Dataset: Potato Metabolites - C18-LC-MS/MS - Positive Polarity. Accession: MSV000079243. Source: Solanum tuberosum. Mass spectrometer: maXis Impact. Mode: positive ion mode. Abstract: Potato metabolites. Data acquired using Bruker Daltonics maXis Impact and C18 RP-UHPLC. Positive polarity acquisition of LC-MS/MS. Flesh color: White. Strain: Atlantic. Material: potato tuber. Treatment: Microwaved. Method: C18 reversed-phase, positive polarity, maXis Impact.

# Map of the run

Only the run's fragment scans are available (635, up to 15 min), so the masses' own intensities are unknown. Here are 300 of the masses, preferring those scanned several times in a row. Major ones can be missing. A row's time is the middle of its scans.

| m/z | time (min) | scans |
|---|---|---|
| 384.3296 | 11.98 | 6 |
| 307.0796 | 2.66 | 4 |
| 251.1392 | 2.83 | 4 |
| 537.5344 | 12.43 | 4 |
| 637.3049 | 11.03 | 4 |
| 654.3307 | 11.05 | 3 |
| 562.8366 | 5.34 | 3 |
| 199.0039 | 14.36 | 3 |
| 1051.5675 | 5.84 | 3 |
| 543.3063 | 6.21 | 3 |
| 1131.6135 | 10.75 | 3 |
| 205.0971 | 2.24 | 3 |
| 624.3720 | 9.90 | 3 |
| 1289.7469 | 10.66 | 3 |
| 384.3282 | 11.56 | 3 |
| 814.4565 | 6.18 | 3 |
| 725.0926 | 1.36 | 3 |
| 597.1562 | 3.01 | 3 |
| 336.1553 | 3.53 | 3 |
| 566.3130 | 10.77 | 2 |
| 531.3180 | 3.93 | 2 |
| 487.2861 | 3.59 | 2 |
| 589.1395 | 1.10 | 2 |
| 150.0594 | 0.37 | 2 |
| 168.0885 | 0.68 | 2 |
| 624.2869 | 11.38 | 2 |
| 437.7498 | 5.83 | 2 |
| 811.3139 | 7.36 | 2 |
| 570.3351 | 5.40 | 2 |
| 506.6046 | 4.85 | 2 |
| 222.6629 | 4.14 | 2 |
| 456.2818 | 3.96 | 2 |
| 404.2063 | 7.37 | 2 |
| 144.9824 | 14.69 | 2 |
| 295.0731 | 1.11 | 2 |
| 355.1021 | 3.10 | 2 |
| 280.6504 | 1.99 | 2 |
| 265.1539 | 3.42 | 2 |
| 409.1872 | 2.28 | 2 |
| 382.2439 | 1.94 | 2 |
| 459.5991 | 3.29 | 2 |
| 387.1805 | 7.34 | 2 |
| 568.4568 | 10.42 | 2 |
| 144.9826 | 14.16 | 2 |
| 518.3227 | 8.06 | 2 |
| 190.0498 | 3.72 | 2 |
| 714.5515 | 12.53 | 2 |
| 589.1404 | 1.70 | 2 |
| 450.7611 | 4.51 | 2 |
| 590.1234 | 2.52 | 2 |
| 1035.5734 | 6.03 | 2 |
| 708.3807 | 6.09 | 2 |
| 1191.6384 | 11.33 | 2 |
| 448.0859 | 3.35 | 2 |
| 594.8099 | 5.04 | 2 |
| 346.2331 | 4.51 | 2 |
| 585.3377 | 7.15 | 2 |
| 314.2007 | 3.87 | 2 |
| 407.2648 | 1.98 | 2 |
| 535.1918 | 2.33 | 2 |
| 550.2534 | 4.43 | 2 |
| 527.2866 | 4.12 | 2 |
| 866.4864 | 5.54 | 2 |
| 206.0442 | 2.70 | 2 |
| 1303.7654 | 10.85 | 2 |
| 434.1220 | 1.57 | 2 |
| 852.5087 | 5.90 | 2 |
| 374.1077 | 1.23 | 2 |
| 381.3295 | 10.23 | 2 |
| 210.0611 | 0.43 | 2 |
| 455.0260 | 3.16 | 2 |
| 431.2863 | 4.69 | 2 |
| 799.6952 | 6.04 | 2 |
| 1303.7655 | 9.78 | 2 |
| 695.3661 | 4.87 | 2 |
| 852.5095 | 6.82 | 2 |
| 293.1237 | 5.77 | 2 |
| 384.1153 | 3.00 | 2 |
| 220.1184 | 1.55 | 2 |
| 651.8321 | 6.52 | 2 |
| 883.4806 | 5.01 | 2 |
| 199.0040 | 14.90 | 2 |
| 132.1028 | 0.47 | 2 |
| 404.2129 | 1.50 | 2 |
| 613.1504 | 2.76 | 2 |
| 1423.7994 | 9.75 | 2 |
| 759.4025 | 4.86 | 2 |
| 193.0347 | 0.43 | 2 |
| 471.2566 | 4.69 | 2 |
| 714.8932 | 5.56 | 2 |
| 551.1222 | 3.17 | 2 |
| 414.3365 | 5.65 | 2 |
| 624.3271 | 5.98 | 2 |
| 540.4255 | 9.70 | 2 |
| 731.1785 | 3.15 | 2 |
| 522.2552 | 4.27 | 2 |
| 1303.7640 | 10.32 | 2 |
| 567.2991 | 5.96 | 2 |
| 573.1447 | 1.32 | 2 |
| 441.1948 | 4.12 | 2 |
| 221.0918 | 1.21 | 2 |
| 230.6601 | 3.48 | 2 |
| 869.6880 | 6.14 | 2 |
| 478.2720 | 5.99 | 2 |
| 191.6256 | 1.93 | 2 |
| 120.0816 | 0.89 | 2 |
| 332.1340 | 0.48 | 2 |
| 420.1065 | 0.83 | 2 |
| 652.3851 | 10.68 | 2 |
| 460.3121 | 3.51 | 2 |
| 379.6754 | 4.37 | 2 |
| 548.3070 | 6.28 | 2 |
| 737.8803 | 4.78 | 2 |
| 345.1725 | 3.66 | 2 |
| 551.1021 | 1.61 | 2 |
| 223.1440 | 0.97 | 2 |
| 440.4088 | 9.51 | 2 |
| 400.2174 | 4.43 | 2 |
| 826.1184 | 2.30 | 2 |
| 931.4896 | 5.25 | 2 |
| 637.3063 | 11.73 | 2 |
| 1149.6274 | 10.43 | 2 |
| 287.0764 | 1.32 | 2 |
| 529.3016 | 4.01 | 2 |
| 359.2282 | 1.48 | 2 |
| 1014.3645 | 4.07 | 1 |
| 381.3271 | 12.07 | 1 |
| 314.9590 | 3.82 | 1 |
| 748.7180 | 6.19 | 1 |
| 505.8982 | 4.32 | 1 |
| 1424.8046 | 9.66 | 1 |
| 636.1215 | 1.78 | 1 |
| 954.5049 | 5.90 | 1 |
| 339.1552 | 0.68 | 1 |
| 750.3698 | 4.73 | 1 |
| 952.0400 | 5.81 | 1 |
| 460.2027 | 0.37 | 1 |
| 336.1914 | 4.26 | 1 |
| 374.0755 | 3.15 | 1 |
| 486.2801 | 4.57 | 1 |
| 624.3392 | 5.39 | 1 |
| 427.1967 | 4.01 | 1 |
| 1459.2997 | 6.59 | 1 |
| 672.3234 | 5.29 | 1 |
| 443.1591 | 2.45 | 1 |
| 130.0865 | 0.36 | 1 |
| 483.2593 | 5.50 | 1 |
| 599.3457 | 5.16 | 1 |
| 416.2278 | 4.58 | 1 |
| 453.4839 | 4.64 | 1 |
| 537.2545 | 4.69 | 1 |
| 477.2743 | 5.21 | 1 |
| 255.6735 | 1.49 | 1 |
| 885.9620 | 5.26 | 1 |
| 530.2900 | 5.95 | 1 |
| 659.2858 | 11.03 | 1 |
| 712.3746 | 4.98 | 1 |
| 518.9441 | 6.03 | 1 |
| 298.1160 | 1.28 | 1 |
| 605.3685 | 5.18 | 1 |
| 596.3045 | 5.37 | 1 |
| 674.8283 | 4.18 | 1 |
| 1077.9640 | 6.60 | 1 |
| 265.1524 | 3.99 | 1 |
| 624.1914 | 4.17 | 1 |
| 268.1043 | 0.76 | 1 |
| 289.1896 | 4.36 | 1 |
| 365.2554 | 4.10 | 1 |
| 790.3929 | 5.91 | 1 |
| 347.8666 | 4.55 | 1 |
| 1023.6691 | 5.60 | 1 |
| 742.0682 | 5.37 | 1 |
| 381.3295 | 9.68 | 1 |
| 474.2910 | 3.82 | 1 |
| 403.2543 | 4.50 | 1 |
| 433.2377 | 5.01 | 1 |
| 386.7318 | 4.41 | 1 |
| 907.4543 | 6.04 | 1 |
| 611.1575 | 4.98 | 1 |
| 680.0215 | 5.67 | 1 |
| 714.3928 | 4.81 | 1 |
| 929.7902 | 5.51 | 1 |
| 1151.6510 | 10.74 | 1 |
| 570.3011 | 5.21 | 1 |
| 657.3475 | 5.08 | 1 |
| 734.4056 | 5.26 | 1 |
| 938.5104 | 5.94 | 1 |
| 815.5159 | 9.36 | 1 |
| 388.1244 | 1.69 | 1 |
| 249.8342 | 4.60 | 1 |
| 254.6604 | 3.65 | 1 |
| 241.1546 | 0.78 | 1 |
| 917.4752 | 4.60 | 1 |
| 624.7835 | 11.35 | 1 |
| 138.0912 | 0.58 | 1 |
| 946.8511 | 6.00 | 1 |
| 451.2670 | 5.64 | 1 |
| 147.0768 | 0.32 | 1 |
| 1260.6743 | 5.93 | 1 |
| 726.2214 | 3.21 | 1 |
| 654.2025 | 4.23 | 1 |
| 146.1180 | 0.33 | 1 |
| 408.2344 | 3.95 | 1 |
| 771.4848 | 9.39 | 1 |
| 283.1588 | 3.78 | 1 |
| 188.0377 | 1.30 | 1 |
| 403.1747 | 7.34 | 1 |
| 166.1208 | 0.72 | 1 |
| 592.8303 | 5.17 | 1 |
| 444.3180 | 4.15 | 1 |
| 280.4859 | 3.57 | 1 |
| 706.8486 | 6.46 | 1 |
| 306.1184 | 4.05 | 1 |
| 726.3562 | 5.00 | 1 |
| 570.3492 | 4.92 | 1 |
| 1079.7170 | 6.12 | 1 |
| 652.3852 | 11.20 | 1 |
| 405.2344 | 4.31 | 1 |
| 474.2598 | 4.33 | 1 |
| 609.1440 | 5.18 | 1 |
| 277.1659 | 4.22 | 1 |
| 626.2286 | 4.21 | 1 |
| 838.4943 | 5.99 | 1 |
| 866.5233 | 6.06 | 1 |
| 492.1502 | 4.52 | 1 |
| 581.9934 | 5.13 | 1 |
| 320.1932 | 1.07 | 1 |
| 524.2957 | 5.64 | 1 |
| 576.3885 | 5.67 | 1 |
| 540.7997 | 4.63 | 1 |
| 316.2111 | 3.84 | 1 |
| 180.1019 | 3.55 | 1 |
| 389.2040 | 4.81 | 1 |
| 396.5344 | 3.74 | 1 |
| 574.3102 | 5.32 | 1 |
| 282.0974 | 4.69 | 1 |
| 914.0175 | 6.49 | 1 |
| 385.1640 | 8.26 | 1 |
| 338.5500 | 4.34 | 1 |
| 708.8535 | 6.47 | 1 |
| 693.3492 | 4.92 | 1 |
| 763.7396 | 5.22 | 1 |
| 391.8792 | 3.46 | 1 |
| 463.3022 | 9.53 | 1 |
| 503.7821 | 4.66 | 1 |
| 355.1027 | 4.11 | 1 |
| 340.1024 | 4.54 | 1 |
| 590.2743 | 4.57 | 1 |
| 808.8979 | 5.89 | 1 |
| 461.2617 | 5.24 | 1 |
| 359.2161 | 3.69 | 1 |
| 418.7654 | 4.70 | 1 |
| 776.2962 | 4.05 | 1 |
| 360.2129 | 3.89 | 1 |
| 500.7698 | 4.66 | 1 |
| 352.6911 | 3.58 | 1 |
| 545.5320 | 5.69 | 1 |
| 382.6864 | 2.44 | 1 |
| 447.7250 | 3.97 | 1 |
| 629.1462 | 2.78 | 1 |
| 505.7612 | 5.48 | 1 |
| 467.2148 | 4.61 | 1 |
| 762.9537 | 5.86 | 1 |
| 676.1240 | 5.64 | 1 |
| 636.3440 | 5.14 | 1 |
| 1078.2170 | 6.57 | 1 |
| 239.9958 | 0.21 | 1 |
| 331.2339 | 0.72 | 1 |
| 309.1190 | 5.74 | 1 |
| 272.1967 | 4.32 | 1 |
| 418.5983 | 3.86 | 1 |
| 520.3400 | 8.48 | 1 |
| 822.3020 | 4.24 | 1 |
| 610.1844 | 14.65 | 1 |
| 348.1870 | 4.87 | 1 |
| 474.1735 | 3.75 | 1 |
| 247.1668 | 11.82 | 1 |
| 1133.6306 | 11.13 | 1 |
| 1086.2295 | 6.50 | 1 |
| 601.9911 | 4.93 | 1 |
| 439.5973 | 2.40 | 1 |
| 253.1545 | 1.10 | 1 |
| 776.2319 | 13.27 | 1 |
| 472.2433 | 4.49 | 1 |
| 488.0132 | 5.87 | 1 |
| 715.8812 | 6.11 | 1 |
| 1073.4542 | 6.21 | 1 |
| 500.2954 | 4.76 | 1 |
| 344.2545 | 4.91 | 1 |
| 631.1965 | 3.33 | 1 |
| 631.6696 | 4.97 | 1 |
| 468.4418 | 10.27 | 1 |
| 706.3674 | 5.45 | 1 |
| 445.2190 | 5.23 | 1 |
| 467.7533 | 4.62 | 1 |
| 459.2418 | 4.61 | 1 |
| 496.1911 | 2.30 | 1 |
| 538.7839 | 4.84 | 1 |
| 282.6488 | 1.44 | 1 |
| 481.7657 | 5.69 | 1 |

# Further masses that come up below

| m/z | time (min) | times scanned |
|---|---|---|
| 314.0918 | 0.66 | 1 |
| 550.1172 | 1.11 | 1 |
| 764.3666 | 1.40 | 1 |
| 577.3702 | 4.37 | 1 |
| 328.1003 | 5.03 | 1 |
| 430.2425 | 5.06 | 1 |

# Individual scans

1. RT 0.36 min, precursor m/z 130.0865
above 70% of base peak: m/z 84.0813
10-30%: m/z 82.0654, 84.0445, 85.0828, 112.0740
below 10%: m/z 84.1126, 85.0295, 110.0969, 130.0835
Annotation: [M+H]+ of C6H11NO2; best candidate, uncertain: Pipecolic acid, O=C(O)C1CCCCN1. Likely class: Carboxylic acids and derivatives.
Assigned peaks: 82.0654 C5H8N+ (loss of CH4O2); 84.0445 C4H6NO+ (loss of C2H6O); 84.0813 C5H10N+ (loss of CH2O2); 85.0295 C4H5O2+ (loss of C2H7N)
Ranked candidates for C6H11NO2 [M+H]+: Pipecolic acid, O=C(O)C1CCCCN1 (67%); something else (33%)

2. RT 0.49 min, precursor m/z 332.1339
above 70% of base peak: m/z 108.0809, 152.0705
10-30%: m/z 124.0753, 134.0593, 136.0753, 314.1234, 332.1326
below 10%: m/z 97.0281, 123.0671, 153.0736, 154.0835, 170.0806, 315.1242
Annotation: [M+H]+ of C14H21NO8; a weak lead is Pyridoxine + O-Hex, Cc1ncc(COC2OC(CO)C(O)C(O)C2O)c(CO)c1O or something close to it.
Assigned peaks: 97.0281 C5H5O2+; 108.0809 C7H10N+; 124.0753 C7H10NO+; 134.0593 C8H8NO+; 136.0753 C8H10NO+; 152.0705 C8H10NO2+; 170.0806 C8H12NO3+; 314.1234 C14H20NO7+ (loss of H2O); 332.1326 C14H22NO8+ (precursor)
Ranked candidates for C14H21NO8 [M+H]+: Pyridoxine + O-Hex, Cc1ncc(COC2OC(CO)C(O)C(O)C2O)c(CO)c1O (24%); Cc1ncc(COCC2OC(O)C(O)C(O)C2O)c(CO)c1O (6%); Cc1ncc(COC2(CO)OC(CO)C(O)C2O)c(CO)c1O (4%); something else (66%)

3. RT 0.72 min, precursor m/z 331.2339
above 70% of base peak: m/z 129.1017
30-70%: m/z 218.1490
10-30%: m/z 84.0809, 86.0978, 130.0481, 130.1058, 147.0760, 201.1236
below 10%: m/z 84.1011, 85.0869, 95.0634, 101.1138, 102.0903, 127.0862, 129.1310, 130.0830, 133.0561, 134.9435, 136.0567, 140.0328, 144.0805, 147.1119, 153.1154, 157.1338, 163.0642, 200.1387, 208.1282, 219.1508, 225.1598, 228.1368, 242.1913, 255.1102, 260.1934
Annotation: [M+H]+ of C15H30N4O4; a weak lead is Lys-Leu-Ala, CC(C)CC(NC(=O)C(N)CCCCN)C(=O)NC(C)C(=O)O or something close to it.
Assigned peaks: 84.0809 C5H10N+; 147.0760 C5H11N2O3+; 147.1119 C6H15N2O2+; 157.1338 C8H17N2O+; 201.1236 C9H17N2O3+; 218.1490 C9H20N3O3+

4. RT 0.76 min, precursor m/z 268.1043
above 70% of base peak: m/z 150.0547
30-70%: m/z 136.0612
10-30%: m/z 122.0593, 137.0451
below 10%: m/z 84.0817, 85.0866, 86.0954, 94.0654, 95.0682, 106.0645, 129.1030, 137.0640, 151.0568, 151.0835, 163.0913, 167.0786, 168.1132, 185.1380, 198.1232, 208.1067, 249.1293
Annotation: [M+H]+ of C10H13N5O4; probably Adenosine, Nc1ncnc2c1ncn2C1OC(CO)C(O)C1O or a near isomer. This scan alone may not settle the call.
Assigned peaks: 84.0817 C5H10N+; 94.0654 C6H8N+; 106.0645 C7H8N+; 122.0593 C7H8NO+; 136.0612 C5H6N5+; 137.0451 C5H5N4O+; 150.0547 C8H8NO2+; 168.1132 C8H14N3O+ (loss of C2N2O3)
Ranked candidates for C10H13N5O4 [M+H]+: Adenosine, Nc1ncnc2c1ncn2C1OC(CO)C(O)C1O (36%); something else (64%)

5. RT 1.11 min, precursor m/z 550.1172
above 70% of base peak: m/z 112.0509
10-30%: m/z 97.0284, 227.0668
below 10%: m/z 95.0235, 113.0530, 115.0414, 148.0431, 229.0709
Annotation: [M+H]+ of C18H24N5O13P; a weak lead is Nc1ccn(C2OC(COP(=O)(O)OC3C(O)C(CO)OC3n3ccc(=O)[nH]c3=O)C(O)C2O)c(=O)n1 or something close to it. Likely class: Pyrimidine nucleotides.
Assigned peaks: 95.0235 C4H3N2O+; 97.0284 C5H5O2+; 112.0509 C4H6N3O+

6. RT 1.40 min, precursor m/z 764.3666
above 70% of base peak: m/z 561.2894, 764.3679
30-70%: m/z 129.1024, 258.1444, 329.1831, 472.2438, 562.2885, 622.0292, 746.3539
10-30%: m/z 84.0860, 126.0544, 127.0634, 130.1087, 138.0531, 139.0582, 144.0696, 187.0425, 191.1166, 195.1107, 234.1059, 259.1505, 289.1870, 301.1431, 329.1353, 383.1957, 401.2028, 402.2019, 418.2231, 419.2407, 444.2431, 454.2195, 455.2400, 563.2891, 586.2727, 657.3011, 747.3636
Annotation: [M+H]+ of C31H53N7O15; a weak lead is CC(=O)NC1C(O)OC(CO)C(O)C1OC(C)C(=O)NC(C)C(=O)NC(CCC(=O)NC(CCCCN)C(=O)NC(C)C(=O)NC(C)C(=O)O)C(=O)O or something close to it.
Assigned peaks: 126.0544 C6H8NO2+; 289.1870 C12H25N4O4+; 454.2195 C21H32N3O8+; 455.2400 C22H35N2O8+; 472.2438 C20H34N5O8+; 561.2894 C23H41N6O10+; 562.2885 C26H44NO12+; 657.3011 C29H45N4O13+; 746.3539 C31H52N7O14+ (loss of H2O); 747.3636 C31H53N7O14+•; 764.3679 C31H54N7O15+ (precursor)
Ranked candidates for C31H53N7O15 [M+H]+: CC(=O)NC1C(O)OC(CO)C(O)C1OC(C)C(=O)NC(C)C(=O)NC(CCC(=O)NC(CCCCN)C(=O)NC(C)C(=O)NC(C)C(=O)O)C(=O)O (41%); something else (59%)

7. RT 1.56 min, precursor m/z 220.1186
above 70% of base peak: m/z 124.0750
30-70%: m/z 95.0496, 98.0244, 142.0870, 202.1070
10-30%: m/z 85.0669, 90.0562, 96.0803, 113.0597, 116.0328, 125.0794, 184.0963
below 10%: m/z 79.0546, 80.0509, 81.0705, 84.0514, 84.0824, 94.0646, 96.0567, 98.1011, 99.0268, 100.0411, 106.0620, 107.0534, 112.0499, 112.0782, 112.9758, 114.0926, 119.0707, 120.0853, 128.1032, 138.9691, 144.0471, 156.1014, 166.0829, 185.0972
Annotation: C9H17NO5, seen as [M+H]+; assigned to pantothenic acid, CC(C)(CO)C(O)C(=O)NCCC(=O)O.
Assigned peaks: 79.0546 C6H7+; 81.0705 C6H9+; 90.0562 C3H8NO2+; 94.0646 C6H8N+; 95.0496 C6H7O+; 96.0803 C6H10N+; 98.0244 C4H4NO2+; 113.0597 C6H9O2+; 114.0926 C6H12NO+; 119.0707 C5H11O3+; 124.0750 C7H10NO+; 142.0870 C7H12NO2+ (loss of C2H6O3); 156.1014 C8H14NO2+ (loss of CH2O2 + H2O); 184.0963 C9H14NO3+ (loss of 2 H2O); 202.1070 C9H16NO4+ (loss of H2O)
Ranked candidates for C9H17NO5 [M+H]+: pantothenic acid, CC(C)(CO)C(O)C(=O)NCCC(=O)O (91%); something else (9%)

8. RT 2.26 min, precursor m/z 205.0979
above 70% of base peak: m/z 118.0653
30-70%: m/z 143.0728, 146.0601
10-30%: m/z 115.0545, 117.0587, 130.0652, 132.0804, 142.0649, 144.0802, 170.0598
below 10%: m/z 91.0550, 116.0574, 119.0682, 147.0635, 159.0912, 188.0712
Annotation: Putatively Tryptophan (C11H12N2O2, [M+H]+): NC(Cc1c[nH]c2ccccc12)C(=O)O. Class: Organoheterocyclic compounds > Indoles and derivatives.
Assigned peaks: 91.0550 C7H7+; 115.0545 C9H7+ (loss of C2H6N2O2); 118.0653 C8H8N+ (loss of C3H5NO2); 130.0652 C9H8N+ indolylmethyl (quinolinium); 132.0804 C9H10N+ (loss of C2H3NO2); 142.0649 C10H8N+ (loss of CH5NO2); 143.0728 C10H9N+•; 144.0802 C10H10N+ (loss of CH3NO2); 146.0601 C9H8NO+ (loss of C2H5NO); 159.0912 C10H11N2+ tryptophan immonium; 170.0598 C11H8NO+ (loss of H2O + NH3); 188.0712 C11H10NO2+ (loss of NH3)

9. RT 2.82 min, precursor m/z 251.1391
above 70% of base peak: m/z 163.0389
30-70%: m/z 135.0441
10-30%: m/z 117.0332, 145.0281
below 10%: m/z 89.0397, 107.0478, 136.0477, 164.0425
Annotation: Likely Caffeoyl putrescin, NCCCCNC(=O)C=Cc1ccc(O)c(O)c1 (C13H18N2O3, [M+H]+). Likely class: Cinnamic acids and derivatives.
Assigned peaks: 89.0397 C7H5+; 117.0332 C8H5O+; 135.0441 C8H7O2+; 163.0389 C9H7O3+ caffeoyl acylium
Ranked candidates for C13H18N2O3 [M+H]+: Caffeoyl putrescin, NCCCCNC(=O)C=Cc1ccc(O)c(O)c1 (88%); something else (12%)

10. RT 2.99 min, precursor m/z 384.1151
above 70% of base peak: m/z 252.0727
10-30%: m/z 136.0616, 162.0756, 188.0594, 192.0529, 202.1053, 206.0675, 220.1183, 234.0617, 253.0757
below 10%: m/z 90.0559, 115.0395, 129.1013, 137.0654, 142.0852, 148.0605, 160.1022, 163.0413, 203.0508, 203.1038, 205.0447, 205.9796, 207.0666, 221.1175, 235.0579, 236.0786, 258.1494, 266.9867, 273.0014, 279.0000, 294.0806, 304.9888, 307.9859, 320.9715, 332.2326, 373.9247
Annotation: C14H17N5O8, [M+H]+: S-N6-succinyladenosine or an isomer (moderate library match). O=C(O)CC(Nc1ncnc2c1ncn2C1OC(CO)C(O)C1O)C(=O)O.
Assigned peaks: 115.0395 C5H7O3+; 148.0605 C5H10NO4+; 162.0756 C6H12NO4+; 188.0594 C10H8N2O2+•; 252.0727 C9H10N5O4+

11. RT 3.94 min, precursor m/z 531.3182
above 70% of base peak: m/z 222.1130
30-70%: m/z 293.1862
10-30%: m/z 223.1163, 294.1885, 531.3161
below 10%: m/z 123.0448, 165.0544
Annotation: Likely Kukoamine A, O=C(CCc1ccc(O)c(O)c1)NCCCNCCCCNCCCNC(=O)CCc1ccc(O)c(O)c1 (C28H42N4O6, [M+H]+). Likely class: Phenols.
Assigned peaks: 123.0448 C7H7O2+; 165.0544 C9H9O3+; 222.1130 C12H16NO3+; 293.1862 C16H25N2O3+; 531.3161 C28H43N4O6+ (precursor)
Ranked candidates for C28H42N4O6 [M+H]+: Kukoamine A, O=C(CCc1ccc(O)c(O)c1)NCCCNCCCCNCCCNC(=O)CCc1ccc(O)c(O)c1 (81%); Kukoamine B, NCCCN(CCCCNCCCNC(=O)CCc1ccc(O)c(O)c1)C(=O)CCc1ccc(O)c(O)c1 (14%); something else (5%)

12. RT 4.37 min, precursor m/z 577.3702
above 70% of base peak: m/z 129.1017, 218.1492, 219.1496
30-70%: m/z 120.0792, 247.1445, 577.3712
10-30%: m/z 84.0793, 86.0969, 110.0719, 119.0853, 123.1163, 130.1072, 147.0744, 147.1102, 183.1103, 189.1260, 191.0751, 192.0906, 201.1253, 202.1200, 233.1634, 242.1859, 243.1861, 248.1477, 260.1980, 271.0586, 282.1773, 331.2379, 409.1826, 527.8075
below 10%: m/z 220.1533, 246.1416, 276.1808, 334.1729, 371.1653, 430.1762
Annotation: [M+H]+ of C29H48N6O6; a weak lead is CC(C)CC(NC(=O)C(N)CCCCN)C(=O)NC(C(=O)NC(Cc1ccccc1)C(=O)NC(C)C(=O)O)C(C)C or something close to it.
Assigned peaks: 86.0969 C5H12N+; 110.0719 C5H8N3+; 119.0853 C9H11+; 123.1163 C9H15+; 183.1103 C4H15N4O4+; 192.0906 C10H12N2O2+•; 201.1253 C12H15N3+•; 218.1492 C9H20N3O3+; 219.1496 C13H19N2O+; 242.1859 C12H24N3O2+; 243.1861 C16H23N2+; 247.1445 C14H19N2O2+; 260.1980 C12H26N3O3+; 282.1773 C9H24N5O5+; 331.2379 C20H31N2O2+; 334.1729 C12H24N5O6+; 371.1653 C14H23N6O6+; 409.1826 C17H25N6O6+; 577.3712 C29H49N6O6+ (precursor)

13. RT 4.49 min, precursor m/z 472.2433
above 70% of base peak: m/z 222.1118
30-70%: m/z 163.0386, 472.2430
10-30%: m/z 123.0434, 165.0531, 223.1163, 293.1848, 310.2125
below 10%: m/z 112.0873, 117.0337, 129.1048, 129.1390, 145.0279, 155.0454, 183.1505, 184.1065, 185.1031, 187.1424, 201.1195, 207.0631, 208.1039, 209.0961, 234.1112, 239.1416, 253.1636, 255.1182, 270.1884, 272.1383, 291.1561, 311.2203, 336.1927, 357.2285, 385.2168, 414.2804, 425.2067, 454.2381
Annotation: [M+H]+ of C25H33N3O6; best candidate, uncertain: O=C(C=Cc1ccc(O)c(O)c1)NCCCCNCCCNC(=O)CCc1ccc(O)c(O)c1. Likely class: Phenols.
Assigned peaks: 112.0873 C5H10N3+; 117.0337 C8H5O+; 123.0434 C7H7O2+; 129.1390 C7H17N2+; 145.0279 C9H5O2+; 163.0386 C9H7O3+; 165.0531 C7H7N3O2+•; 183.1505 C10H19N2O+; 209.0961 C15H13O+; 222.1118 C12H16NO3+; 234.1112 C13H16NO3+; 253.1636 C11H25O6+; 255.1182 C20H15+; 293.1848 C16H25N2O3+; 310.2125 C16H28N3O3+; 336.1927 C17H26N3O4+; 472.2430 C25H34N3O6+ (precursor)
Ranked candidates for C25H33N3O6 [M+H]+: O=C(C=Cc1ccc(O)c(O)c1)NCCCCNCCCNC(=O)CCc1ccc(O)c(O)c1 (57%); something else (43%)

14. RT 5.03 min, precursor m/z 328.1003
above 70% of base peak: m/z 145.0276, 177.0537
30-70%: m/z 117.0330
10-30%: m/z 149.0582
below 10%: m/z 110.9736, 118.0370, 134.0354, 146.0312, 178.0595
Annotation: feruloyl malate, C14H14O8, [M+NH4]+, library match (level 2). SMILES COc1cc(C=CC(=O)OC(CC(=O)O)C(=O)O)ccc1O. Class: Phenylpropanoids and polyketides > Cinnamic acids and derivatives.
Assigned peaks: 117.0330 C8H5O+; 145.0276 C9H5O2+; 177.0537 C10H9O3+ feruloyl acylium

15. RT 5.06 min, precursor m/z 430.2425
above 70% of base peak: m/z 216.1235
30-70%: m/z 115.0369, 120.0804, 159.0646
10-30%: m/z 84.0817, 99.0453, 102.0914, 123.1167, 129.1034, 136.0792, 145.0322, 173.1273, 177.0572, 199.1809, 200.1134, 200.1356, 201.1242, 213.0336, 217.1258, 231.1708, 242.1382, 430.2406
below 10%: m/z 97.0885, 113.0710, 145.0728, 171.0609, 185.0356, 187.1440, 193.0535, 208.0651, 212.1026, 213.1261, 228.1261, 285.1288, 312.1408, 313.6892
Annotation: Likely COC(=O)CCC(=O)OCCN1C(C)(C)CC(OC(=O)CCC(=O)OC)CC1(C)C (C21H35NO8, [M+H]+). This scan alone may not settle the call.
Assigned peaks: 84.0817 C5H10N+ tetrahydropyridinium (piperidine type); 99.0453 C5H7O2+; 102.0914 C5H12NO+; 123.1167 C9H15+; 159.0646 C7H11O4+; 177.0572 C13H7N+•; 213.1261 C15H17O+; 216.1235 C10H18NO4+; 242.1382 C12H20NO4+; 430.2406 C21H36NO8+ (precursor)
Ranked candidates for C21H35NO8 [M+H]+: COC(=O)CCC(=O)OCCN1C(C)(C)CC(OC(=O)CCC(=O)OC)CC1(C)C (71%); something else (29%)

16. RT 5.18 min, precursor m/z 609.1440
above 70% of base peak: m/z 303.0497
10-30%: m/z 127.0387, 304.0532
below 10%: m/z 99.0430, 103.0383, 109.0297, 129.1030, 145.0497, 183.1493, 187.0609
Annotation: [M+H]+ of C27H28O16; a weak lead is CC(O)(CC(=O)O)CC(=O)OCC1OC(Oc2c(-c3ccc(O)c(O)c3)oc3cc(O)cc(O)c3c2=O)C(O)C(O)C1O or something close to it.
Assigned peaks: 99.0430 C5H7O2+; 103.0383 C4H7O3+; 109.0297 C6H5O2+; 127.0387 C6H7O3+; 145.0497 C6H9O4+; 187.0609 C8H11O5+; 303.0497 C15H11O7+
Ranked candidates for C27H28O16 [M+H]+: CC(O)(CC(=O)O)CC(=O)OCC1OC(Oc2c(-c3ccc(O)c(O)c3)oc3cc(O)cc(O)c3c2=O)C(O)C(O)C1O (35%); something else (65%)

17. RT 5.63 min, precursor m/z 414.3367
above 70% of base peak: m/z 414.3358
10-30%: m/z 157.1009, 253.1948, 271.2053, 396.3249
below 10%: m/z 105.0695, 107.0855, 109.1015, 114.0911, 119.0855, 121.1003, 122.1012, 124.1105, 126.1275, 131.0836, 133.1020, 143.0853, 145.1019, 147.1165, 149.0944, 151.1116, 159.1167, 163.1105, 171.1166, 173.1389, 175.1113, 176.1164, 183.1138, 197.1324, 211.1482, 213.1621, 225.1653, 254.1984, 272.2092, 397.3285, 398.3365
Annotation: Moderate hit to Solasodine, CC1CCC2(NC1)OC1CC3C4CC=C5CC(O)CCC5(C)C4CCC3(C)C1C2C; C27H43NO2 as [M+H]+. The formula is firmer than the structure.
Assigned peaks: 105.0695 C8H9+; 107.0855 C8H11+; 109.1015 C8H13+; 114.0911 C6H12NO+; 119.0855 C9H11+; 121.1003 C9H13+; 126.1275 C8H16N+; 133.1020 C10H13+; 143.0853 C11H11+; 145.1019 C11H13+; 147.1165 C11H15+; 157.1009 C12H13+; 159.1167 C12H15+; 171.1166 C13H15+; 175.1113 C12H15O+; 197.1324 C15H17+; 211.1482 C16H19+; 225.1653 C17H21+; 253.1948 C19H25+; 271.2053 C19H27O+; 396.3249 C27H42NO+ (loss of H2O); 414.3358 C27H44NO2+ (precursor)

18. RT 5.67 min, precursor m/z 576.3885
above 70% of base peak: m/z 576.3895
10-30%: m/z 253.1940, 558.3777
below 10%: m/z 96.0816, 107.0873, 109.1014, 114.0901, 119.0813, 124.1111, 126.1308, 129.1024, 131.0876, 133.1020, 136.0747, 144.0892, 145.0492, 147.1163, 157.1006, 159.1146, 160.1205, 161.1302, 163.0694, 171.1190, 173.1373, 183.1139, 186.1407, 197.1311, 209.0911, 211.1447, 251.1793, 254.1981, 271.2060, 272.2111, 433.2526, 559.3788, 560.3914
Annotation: [M+H]+ of C33H53NO7; a weak lead is 3beta-{O-glucopyranosyloxy}-22alphaN-spirosol-5-ene, CC1CCC2(NC1)OC1CC3C4CC=C5CC(OC6OC(CO)C(O)C(O)C6O)CCC5(C)C4CCC3(C)C1C2C or something close to it. Likely class: Steroids and steroid derivatives.
Assigned peaks: 96.0816 C6H10N+; 109.1014 C8H13+; 124.1111 C8H14N+; 133.1020 C10H13+; 136.0747 C8H10NO+; 145.0492 C6H9O4+; 147.1163 C11H15+; 157.1006 C12H13+; 197.1311 C15H17+; 251.1793 C19H23+; 253.1940 C19H25+; 271.2060 C19H27O+; 558.3777 C33H52NO6+ (loss of H2O); 576.3895 C33H54NO7+ (precursor)

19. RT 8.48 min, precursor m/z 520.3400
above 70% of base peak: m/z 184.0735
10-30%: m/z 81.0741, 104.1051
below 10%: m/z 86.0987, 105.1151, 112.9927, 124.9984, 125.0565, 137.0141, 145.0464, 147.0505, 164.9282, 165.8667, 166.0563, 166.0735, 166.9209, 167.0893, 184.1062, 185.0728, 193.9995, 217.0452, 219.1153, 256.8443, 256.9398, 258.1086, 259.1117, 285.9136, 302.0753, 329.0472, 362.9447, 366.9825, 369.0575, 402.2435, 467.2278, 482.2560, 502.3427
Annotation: Likely the lipid LPC 18:2 (C26H50NO7P, [M+H]+).
Assigned peaks: 184.0735 C5H15NO4P+; 193.9995 C8H5NO3P+; 258.1086 C8H21NO6P+; 402.2435 C20H37NO5P+

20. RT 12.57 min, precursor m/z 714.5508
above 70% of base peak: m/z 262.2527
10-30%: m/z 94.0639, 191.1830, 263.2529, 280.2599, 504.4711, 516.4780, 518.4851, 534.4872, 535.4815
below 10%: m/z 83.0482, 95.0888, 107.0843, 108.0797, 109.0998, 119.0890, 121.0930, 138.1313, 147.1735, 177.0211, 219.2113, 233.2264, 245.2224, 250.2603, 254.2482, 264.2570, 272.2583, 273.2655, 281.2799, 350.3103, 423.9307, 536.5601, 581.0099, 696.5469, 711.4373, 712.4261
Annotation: Likely the lipid HexCer 34:2;O3 (C40H75NO9, [M+H]+).
Assigned peaks: 83.0482 C5H7O+; 108.0797 C7H10N+; 219.2113 C16H27+; 233.2264 C17H29+; 254.2482 C16H32NO+; 262.2527 C18H32N+; 272.2583 C16H34NO2+; 504.4711 C37H60+•; 516.4780 C34H62NO2+; 518.4851 C38H62+•; 534.4872 C34H64NO3+

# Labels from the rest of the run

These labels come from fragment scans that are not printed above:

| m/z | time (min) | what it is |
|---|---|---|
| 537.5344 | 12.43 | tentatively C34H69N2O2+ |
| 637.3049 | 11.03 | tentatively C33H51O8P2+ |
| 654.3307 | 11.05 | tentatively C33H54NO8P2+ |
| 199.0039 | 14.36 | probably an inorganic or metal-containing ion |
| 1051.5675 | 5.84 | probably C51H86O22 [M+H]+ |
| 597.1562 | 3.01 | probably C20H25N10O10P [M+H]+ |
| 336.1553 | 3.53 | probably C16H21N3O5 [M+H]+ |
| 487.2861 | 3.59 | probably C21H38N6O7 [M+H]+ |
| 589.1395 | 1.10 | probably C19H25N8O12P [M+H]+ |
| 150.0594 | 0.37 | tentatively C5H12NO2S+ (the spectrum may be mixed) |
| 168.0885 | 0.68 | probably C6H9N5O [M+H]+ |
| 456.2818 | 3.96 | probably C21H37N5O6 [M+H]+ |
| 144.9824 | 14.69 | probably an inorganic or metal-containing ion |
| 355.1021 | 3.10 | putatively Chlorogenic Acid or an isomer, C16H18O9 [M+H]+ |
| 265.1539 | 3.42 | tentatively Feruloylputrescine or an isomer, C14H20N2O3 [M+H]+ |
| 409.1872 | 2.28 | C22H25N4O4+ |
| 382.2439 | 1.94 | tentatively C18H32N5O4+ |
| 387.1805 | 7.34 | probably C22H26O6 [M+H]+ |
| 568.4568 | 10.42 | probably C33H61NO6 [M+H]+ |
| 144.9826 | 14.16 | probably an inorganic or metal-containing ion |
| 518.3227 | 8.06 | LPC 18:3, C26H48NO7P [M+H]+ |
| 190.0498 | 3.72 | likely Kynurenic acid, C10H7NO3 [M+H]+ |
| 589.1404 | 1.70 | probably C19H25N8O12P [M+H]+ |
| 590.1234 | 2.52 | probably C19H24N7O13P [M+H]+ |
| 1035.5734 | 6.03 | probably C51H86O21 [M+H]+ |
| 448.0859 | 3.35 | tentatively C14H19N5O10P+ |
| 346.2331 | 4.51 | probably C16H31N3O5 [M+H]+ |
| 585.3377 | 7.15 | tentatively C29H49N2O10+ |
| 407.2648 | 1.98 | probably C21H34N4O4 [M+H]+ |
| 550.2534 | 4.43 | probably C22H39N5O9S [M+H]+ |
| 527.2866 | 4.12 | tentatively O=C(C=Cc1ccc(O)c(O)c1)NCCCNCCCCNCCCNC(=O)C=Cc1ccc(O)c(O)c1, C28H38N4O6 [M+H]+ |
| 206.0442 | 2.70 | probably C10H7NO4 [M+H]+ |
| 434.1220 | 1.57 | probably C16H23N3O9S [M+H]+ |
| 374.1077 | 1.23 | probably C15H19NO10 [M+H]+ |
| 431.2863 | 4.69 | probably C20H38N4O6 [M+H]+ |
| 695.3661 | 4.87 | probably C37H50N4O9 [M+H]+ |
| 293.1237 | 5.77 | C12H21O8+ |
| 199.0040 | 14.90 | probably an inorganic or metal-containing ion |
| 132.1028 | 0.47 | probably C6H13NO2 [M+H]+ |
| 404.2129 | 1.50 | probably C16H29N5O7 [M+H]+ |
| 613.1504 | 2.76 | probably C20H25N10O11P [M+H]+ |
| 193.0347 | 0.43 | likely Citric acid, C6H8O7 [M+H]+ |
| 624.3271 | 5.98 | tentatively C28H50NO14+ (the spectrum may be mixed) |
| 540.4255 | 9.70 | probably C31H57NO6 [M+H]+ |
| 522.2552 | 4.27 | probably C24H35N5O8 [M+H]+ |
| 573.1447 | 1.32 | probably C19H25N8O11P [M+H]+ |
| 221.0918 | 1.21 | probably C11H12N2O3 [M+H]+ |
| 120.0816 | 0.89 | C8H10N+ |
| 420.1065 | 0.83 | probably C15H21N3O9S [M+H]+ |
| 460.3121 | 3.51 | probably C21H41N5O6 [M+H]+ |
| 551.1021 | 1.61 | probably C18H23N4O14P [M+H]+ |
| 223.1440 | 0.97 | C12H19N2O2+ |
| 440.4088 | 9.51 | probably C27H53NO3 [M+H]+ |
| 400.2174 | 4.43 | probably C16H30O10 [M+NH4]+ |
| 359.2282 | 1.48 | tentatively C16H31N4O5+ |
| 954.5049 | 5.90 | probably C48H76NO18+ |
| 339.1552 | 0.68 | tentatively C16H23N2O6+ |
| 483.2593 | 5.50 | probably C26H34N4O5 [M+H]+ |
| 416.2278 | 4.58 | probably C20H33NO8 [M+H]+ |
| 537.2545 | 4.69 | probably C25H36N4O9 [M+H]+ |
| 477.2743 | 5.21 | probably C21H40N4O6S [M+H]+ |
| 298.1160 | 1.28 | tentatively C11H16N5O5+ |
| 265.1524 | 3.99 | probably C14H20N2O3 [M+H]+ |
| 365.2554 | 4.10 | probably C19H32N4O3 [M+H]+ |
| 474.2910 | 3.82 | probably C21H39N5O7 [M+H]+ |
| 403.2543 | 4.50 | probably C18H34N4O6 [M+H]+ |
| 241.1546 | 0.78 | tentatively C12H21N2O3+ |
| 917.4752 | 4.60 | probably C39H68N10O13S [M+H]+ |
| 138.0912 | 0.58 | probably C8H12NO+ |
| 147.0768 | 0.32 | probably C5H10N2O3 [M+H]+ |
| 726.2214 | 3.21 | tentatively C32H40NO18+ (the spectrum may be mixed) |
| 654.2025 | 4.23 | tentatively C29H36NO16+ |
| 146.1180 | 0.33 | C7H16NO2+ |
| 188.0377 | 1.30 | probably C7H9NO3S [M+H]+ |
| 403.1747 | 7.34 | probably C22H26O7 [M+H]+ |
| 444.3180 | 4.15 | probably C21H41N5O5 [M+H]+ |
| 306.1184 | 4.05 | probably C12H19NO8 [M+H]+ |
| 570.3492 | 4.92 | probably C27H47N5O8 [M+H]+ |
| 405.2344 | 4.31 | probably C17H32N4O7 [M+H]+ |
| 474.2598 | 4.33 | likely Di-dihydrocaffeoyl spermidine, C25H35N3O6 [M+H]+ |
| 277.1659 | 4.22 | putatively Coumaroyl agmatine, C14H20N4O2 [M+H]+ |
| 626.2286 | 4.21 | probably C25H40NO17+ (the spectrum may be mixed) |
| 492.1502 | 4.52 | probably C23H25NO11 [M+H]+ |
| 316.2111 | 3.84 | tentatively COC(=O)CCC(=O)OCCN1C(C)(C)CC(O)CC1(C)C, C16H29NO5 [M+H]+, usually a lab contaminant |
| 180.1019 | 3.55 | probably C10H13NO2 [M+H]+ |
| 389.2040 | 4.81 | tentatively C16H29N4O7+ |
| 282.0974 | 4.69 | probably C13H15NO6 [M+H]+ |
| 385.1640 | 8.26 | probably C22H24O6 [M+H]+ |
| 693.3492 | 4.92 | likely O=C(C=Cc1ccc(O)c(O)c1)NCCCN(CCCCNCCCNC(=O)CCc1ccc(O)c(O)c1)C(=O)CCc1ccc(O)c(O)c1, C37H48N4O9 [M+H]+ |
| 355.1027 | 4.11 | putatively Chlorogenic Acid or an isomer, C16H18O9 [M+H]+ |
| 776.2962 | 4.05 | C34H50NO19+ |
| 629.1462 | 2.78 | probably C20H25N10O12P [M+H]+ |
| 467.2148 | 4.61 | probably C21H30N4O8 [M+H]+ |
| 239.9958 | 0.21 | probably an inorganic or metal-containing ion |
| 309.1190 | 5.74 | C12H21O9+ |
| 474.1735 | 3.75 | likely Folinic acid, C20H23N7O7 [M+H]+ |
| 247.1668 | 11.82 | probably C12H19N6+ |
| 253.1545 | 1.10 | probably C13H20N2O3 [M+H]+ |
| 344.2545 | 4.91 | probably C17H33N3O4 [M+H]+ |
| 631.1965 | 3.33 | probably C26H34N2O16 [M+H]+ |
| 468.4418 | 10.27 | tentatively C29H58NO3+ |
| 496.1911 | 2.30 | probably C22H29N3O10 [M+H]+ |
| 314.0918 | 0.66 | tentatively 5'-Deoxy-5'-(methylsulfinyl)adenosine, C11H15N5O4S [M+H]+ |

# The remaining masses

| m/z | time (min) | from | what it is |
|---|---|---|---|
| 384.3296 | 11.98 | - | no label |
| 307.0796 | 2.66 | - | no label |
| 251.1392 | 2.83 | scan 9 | likely Caffeoyl putrescin, C13H18N2O3 [M+H]+ |
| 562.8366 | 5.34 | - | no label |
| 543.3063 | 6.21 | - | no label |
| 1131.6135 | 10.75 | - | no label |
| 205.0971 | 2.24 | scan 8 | putatively Tryptophan, C11H12N2O2 [M+H]+ |
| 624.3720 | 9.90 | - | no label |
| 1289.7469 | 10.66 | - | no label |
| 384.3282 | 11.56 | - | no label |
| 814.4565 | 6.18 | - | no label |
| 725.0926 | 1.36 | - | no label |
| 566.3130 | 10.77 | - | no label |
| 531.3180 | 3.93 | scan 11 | likely Kukoamine A, C28H42N4O6 [M+H]+ |
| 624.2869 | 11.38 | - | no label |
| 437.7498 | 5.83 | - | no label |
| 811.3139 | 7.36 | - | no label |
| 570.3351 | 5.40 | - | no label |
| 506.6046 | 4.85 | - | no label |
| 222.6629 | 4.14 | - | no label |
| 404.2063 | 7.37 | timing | probably [M+NH4]+ of the molecule that gives 387.1805 (C22H26O6) |
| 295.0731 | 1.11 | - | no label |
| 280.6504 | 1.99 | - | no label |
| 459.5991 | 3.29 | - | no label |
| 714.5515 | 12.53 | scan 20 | likely HexCer 34:2;O3, C40H75NO9 [M+H]+ |
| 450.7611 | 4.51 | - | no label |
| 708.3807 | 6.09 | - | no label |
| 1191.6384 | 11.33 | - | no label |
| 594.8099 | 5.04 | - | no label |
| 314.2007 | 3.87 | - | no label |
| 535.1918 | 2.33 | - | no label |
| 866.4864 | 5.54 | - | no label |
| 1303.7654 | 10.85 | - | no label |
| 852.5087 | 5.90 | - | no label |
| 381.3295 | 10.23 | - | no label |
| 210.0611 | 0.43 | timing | probably [M+NH4]+ of the molecule that gives 193.0347 (likely Citric acid) |
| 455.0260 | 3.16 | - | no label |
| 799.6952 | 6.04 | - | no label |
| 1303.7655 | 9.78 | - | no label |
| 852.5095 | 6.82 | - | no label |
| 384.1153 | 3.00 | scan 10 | tentatively S-N6-succinyladenosine or an isomer, C14H17N5O8 [M+H]+ |
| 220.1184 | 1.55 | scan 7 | pantothenic acid, C9H17NO5 [M+H]+ |
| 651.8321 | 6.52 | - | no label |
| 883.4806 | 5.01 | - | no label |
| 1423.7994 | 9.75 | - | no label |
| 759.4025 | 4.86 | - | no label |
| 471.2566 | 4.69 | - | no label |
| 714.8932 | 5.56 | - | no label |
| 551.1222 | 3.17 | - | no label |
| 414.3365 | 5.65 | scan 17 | tentatively Solasodine or an isomer, C27H43NO2 [M+H]+ |
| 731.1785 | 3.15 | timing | probably [2M+Na]+ of the molecule that gives 355.1021 (putatively Chlorogenic Acid or an isomer) |
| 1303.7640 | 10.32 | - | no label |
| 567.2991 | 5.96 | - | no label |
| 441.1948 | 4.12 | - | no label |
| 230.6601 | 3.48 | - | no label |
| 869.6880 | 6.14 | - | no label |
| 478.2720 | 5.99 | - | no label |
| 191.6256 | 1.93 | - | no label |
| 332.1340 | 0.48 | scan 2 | tentatively Pyridoxine + O-Hex or an isomer, C14H21NO8 [M+H]+ |
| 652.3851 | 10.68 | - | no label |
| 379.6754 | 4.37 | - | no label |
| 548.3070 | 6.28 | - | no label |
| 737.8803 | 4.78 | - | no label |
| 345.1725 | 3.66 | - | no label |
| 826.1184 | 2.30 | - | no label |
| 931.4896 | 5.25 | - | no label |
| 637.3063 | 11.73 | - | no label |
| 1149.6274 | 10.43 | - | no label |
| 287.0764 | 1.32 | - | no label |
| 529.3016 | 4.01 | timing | probably [2M+H]+ of the molecule that gives 265.1524 (C14H20N2O3) |
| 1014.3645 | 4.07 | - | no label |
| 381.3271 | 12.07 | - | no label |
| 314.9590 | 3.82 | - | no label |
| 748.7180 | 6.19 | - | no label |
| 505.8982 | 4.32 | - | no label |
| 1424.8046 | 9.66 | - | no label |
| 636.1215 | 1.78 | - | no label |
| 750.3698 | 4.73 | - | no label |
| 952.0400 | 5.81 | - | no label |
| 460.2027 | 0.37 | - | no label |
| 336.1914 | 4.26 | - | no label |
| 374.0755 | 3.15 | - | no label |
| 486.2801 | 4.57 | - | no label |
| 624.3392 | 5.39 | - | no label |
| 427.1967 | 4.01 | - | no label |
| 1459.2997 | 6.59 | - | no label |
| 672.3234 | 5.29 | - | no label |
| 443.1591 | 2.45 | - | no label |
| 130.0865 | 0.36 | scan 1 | tentatively Pipecolic acid, C6H11NO2 [M+H]+ |
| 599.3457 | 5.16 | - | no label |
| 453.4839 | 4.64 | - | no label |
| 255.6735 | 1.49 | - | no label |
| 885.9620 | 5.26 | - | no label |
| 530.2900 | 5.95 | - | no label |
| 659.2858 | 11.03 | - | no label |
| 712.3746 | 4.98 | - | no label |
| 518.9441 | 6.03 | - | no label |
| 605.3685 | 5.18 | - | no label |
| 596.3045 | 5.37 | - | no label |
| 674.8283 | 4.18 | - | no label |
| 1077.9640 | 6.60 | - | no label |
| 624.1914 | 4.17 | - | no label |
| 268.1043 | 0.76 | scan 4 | likely Adenosine or an isomer, C10H13N5O4 [M+H]+ |
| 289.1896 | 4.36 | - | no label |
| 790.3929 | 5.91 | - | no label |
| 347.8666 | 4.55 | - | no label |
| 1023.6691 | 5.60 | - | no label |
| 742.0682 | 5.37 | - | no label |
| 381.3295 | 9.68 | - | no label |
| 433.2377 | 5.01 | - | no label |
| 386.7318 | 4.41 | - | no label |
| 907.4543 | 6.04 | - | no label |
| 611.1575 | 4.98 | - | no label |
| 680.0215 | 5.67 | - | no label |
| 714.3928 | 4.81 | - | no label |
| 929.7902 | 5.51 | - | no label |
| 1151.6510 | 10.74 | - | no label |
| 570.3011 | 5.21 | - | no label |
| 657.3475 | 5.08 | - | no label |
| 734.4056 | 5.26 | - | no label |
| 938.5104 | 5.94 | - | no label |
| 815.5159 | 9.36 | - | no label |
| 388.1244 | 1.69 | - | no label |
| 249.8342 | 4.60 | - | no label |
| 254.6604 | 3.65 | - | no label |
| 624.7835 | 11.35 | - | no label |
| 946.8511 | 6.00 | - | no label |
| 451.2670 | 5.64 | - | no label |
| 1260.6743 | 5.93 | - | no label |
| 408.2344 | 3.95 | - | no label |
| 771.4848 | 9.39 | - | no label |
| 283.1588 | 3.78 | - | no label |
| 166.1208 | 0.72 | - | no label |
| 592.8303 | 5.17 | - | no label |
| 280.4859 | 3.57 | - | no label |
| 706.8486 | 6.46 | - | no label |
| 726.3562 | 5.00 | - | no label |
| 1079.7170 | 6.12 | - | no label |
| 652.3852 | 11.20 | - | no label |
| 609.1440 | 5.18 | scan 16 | tentatively CC(O)(CC(=O)O)CC(=O)OCC1OC(Oc2c(-c3ccc(O)c(O)c3)oc3cc(O)cc(O)c3c2=O)C(O)C(O)C1O or an isomer, C27H28O16 [M+H]+ |
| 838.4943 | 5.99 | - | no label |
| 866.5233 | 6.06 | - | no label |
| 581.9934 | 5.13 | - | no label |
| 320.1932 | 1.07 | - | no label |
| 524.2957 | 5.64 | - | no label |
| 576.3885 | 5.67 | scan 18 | tentatively 3beta-{O-glucopyranosyloxy}-22alphaN-spirosol-5-ene or an isomer, C33H53NO7 [M+H]+ |
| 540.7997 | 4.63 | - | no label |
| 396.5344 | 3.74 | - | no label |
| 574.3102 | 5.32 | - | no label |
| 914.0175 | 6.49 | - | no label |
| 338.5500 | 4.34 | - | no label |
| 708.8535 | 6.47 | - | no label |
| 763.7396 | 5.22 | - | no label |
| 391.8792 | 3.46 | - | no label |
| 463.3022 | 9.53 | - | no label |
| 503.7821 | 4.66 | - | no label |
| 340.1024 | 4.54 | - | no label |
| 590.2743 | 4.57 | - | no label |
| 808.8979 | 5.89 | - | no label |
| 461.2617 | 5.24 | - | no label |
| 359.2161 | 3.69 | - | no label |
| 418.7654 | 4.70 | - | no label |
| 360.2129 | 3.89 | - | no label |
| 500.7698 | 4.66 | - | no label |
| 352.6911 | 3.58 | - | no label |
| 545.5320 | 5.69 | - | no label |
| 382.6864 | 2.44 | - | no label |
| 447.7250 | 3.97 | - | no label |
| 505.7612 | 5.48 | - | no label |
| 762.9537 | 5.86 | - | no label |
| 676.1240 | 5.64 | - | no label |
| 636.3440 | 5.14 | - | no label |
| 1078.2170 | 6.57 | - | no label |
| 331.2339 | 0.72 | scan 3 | tentatively Lys-Leu-Ala or an isomer, C15H30N4O4 [M+H]+ |
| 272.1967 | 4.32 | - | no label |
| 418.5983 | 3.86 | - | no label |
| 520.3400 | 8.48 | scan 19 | likely LPC 18:2, C26H50NO7P [M+H]+ |
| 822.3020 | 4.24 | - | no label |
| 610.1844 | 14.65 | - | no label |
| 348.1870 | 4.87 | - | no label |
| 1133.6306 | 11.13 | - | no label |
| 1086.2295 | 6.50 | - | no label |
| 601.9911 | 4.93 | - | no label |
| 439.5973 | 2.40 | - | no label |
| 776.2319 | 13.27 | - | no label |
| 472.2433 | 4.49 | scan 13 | tentatively O=C(C=Cc1ccc(O)c(O)c1)NCCCCNCCCNC(=O)CCc1ccc(O)c(O)c1, C25H33N3O6 [M+H]+ |
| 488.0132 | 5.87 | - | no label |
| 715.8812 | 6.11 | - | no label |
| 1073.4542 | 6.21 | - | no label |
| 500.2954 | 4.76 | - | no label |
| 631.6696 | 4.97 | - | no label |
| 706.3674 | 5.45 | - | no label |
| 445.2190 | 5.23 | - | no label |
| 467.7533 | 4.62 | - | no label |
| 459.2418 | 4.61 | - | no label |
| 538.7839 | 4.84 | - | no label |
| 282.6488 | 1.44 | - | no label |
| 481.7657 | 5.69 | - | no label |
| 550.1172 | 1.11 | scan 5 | tentatively Nc1ccn(C2OC(COP(=O)(O)OC3C(O)C(CO)OC3n3ccc(=O)[nH]c3=O)C(O)C2O)c(=O)n1 or an isomer, C18H24N5O13P [M+H]+ |
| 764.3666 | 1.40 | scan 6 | tentatively CC(=O)NC1C(O)OC(CO)C(O)C1OC(C)C(=O)NC(C)C(=O)NC(CCC(=O)NC(CCCCN)C(=O)NC(C)C(=O)NC(C)C(=O)O)C(=O)O or an isomer, C31H53N7O15 [M+H]+ |
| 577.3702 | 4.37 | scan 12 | tentatively CC(C)CC(NC(=O)C(N)CCCCN)C(=O)NC(C(=O)NC(Cc1ccccc1)C(=O)NC(C)C(=O)O)C(C)C or an isomer, C29H48N6O6 [M+H]+ |
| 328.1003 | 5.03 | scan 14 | putatively feruloyl malate, C14H14O8 [M+NH4]+ |
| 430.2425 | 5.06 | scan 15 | likely COC(=O)CCC(=O)OCCN1C(C)(C)CC(OC(=O)CCC(=O)OC)CC1(C)C, C21H35NO8 [M+H]+, usually a lab contaminant |

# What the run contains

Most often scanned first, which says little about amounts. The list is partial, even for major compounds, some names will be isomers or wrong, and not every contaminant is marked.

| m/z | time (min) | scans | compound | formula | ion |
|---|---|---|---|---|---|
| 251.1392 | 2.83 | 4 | likely Caffeoyl putrescin | C13H18N2O3 | [M+H]+ |
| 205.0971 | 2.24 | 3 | putatively Tryptophan | C11H12N2O2 | [M+H]+ |
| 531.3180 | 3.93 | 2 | likely Kukoamine A | C28H42N4O6 | [M+H]+ |
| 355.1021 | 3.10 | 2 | putatively Chlorogenic Acid or an isomer | C16H18O9 | [M+H]+ |
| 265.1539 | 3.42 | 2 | tentatively Feruloylputrescine or an isomer | C14H20N2O3 | [M+H]+ |
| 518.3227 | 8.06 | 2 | LPC 18:3 | C26H48NO7P | [M+H]+ |
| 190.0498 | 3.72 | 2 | likely Kynurenic acid | C10H7NO3 | [M+H]+ |
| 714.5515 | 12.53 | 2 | likely HexCer 34:2;O3 | C40H75NO9 | [M+H]+ |
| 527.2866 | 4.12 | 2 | tentatively O=C(C=Cc1ccc(O)c(O)c1)NCCCNCCCCNCCCNC(=O)C=Cc1ccc(O)c(O)c1 | C28H38N4O6 | [M+H]+ |
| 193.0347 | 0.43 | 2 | likely Citric acid | C6H8O7 | [M+H]+ |
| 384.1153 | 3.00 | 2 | tentatively S-N6-succinyladenosine or an isomer | C14H17N5O8 | [M+H]+ |
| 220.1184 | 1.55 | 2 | pantothenic acid | C9H17NO5 | [M+H]+ |
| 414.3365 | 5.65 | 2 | tentatively Solasodine or an isomer | C27H43NO2 | [M+H]+ |
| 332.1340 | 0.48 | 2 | tentatively Pyridoxine + O-Hex or an isomer | C14H21NO8 | [M+H]+ |
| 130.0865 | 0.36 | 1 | tentatively Pipecolic acid | C6H11NO2 | [M+H]+ |
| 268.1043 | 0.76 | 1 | likely Adenosine or an isomer | C10H13N5O4 | [M+H]+ |
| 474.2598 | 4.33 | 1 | likely Di-dihydrocaffeoyl spermidine | C25H35N3O6 | [M+H]+ |
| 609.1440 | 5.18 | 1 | tentatively CC(O)(CC(=O)O)CC(=O)OCC1OC(Oc2c(-c3ccc(O)c(O)c3)oc3cc(O)cc(O)c3c2=O)C(O)C(O)C1O or an isomer | C27H28O16 | [M+H]+ |
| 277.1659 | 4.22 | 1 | putatively Coumaroyl agmatine | C14H20N4O2 | [M+H]+ |
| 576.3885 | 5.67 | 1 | tentatively 3beta-{O-glucopyranosyloxy}-22alphaN-spirosol-5-ene or an isomer | C33H53NO7 | [M+H]+ |
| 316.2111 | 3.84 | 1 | tentatively COC(=O)CCC(=O)OCCN1C(C)(C)CC(O)CC1(C)C, usually a lab contaminant | C16H29NO5 | [M+H]+ |
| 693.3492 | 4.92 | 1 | likely O=C(C=Cc1ccc(O)c(O)c1)NCCCN(CCCCNCCCNC(=O)CCc1ccc(O)c(O)c1)C(=O)CCc1ccc(O)c(O)c1 | C37H48N4O9 | [M+H]+ |
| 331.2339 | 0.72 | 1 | tentatively Lys-Leu-Ala or an isomer | C15H30N4O4 | [M+H]+ |
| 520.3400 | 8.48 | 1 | likely LPC 18:2 | C26H50NO7P | [M+H]+ |
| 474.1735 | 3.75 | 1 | likely Folinic acid | C20H23N7O7 | [M+H]+ |
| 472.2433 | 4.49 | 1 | tentatively O=C(C=Cc1ccc(O)c(O)c1)NCCCCNCCCNC(=O)CCc1ccc(O)c(O)c1 | C25H33N3O6 | [M+H]+ |
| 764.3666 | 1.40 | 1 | tentatively CC(=O)NC1C(O)OC(CO)C(O)C1OC(C)C(=O)NC(C)C(=O)NC(CCC(=O)NC(CCCCN)C(=O)NC(C)C(=O)NC(C)C(=O)O)C(=O)O or an isomer | C31H53N7O15 | [M+H]+ |
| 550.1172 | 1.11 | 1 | tentatively Nc1ccn(C2OC(COP(=O)(O)OC3C(O)C(CO)OC3n3ccc(=O)[nH]c3=O)C(O)C2O)c(=O)n1 or an isomer | C18H24N5O13P | [M+H]+ |
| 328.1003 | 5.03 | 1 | putatively feruloyl malate | C14H14O8 | [M+NH4]+ |
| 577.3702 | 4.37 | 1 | tentatively CC(C)CC(NC(=O)C(N)CCCCN)C(=O)NC(C(=O)NC(Cc1ccccc1)C(=O)NC(C)C(=O)O)C(C)C or an isomer | C29H48N6O6 | [M+H]+ |
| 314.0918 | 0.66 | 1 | tentatively 5'-Deoxy-5'-(methylsulfinyl)adenosine | C11H15N5O4S | [M+H]+ |
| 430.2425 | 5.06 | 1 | likely COC(=O)CCC(=O)OCCN1C(C)(C)CC(OC(=O)CCC(=O)OC)CC1(C)C, usually a lab contaminant | C21H35NO8 | [M+H]+ |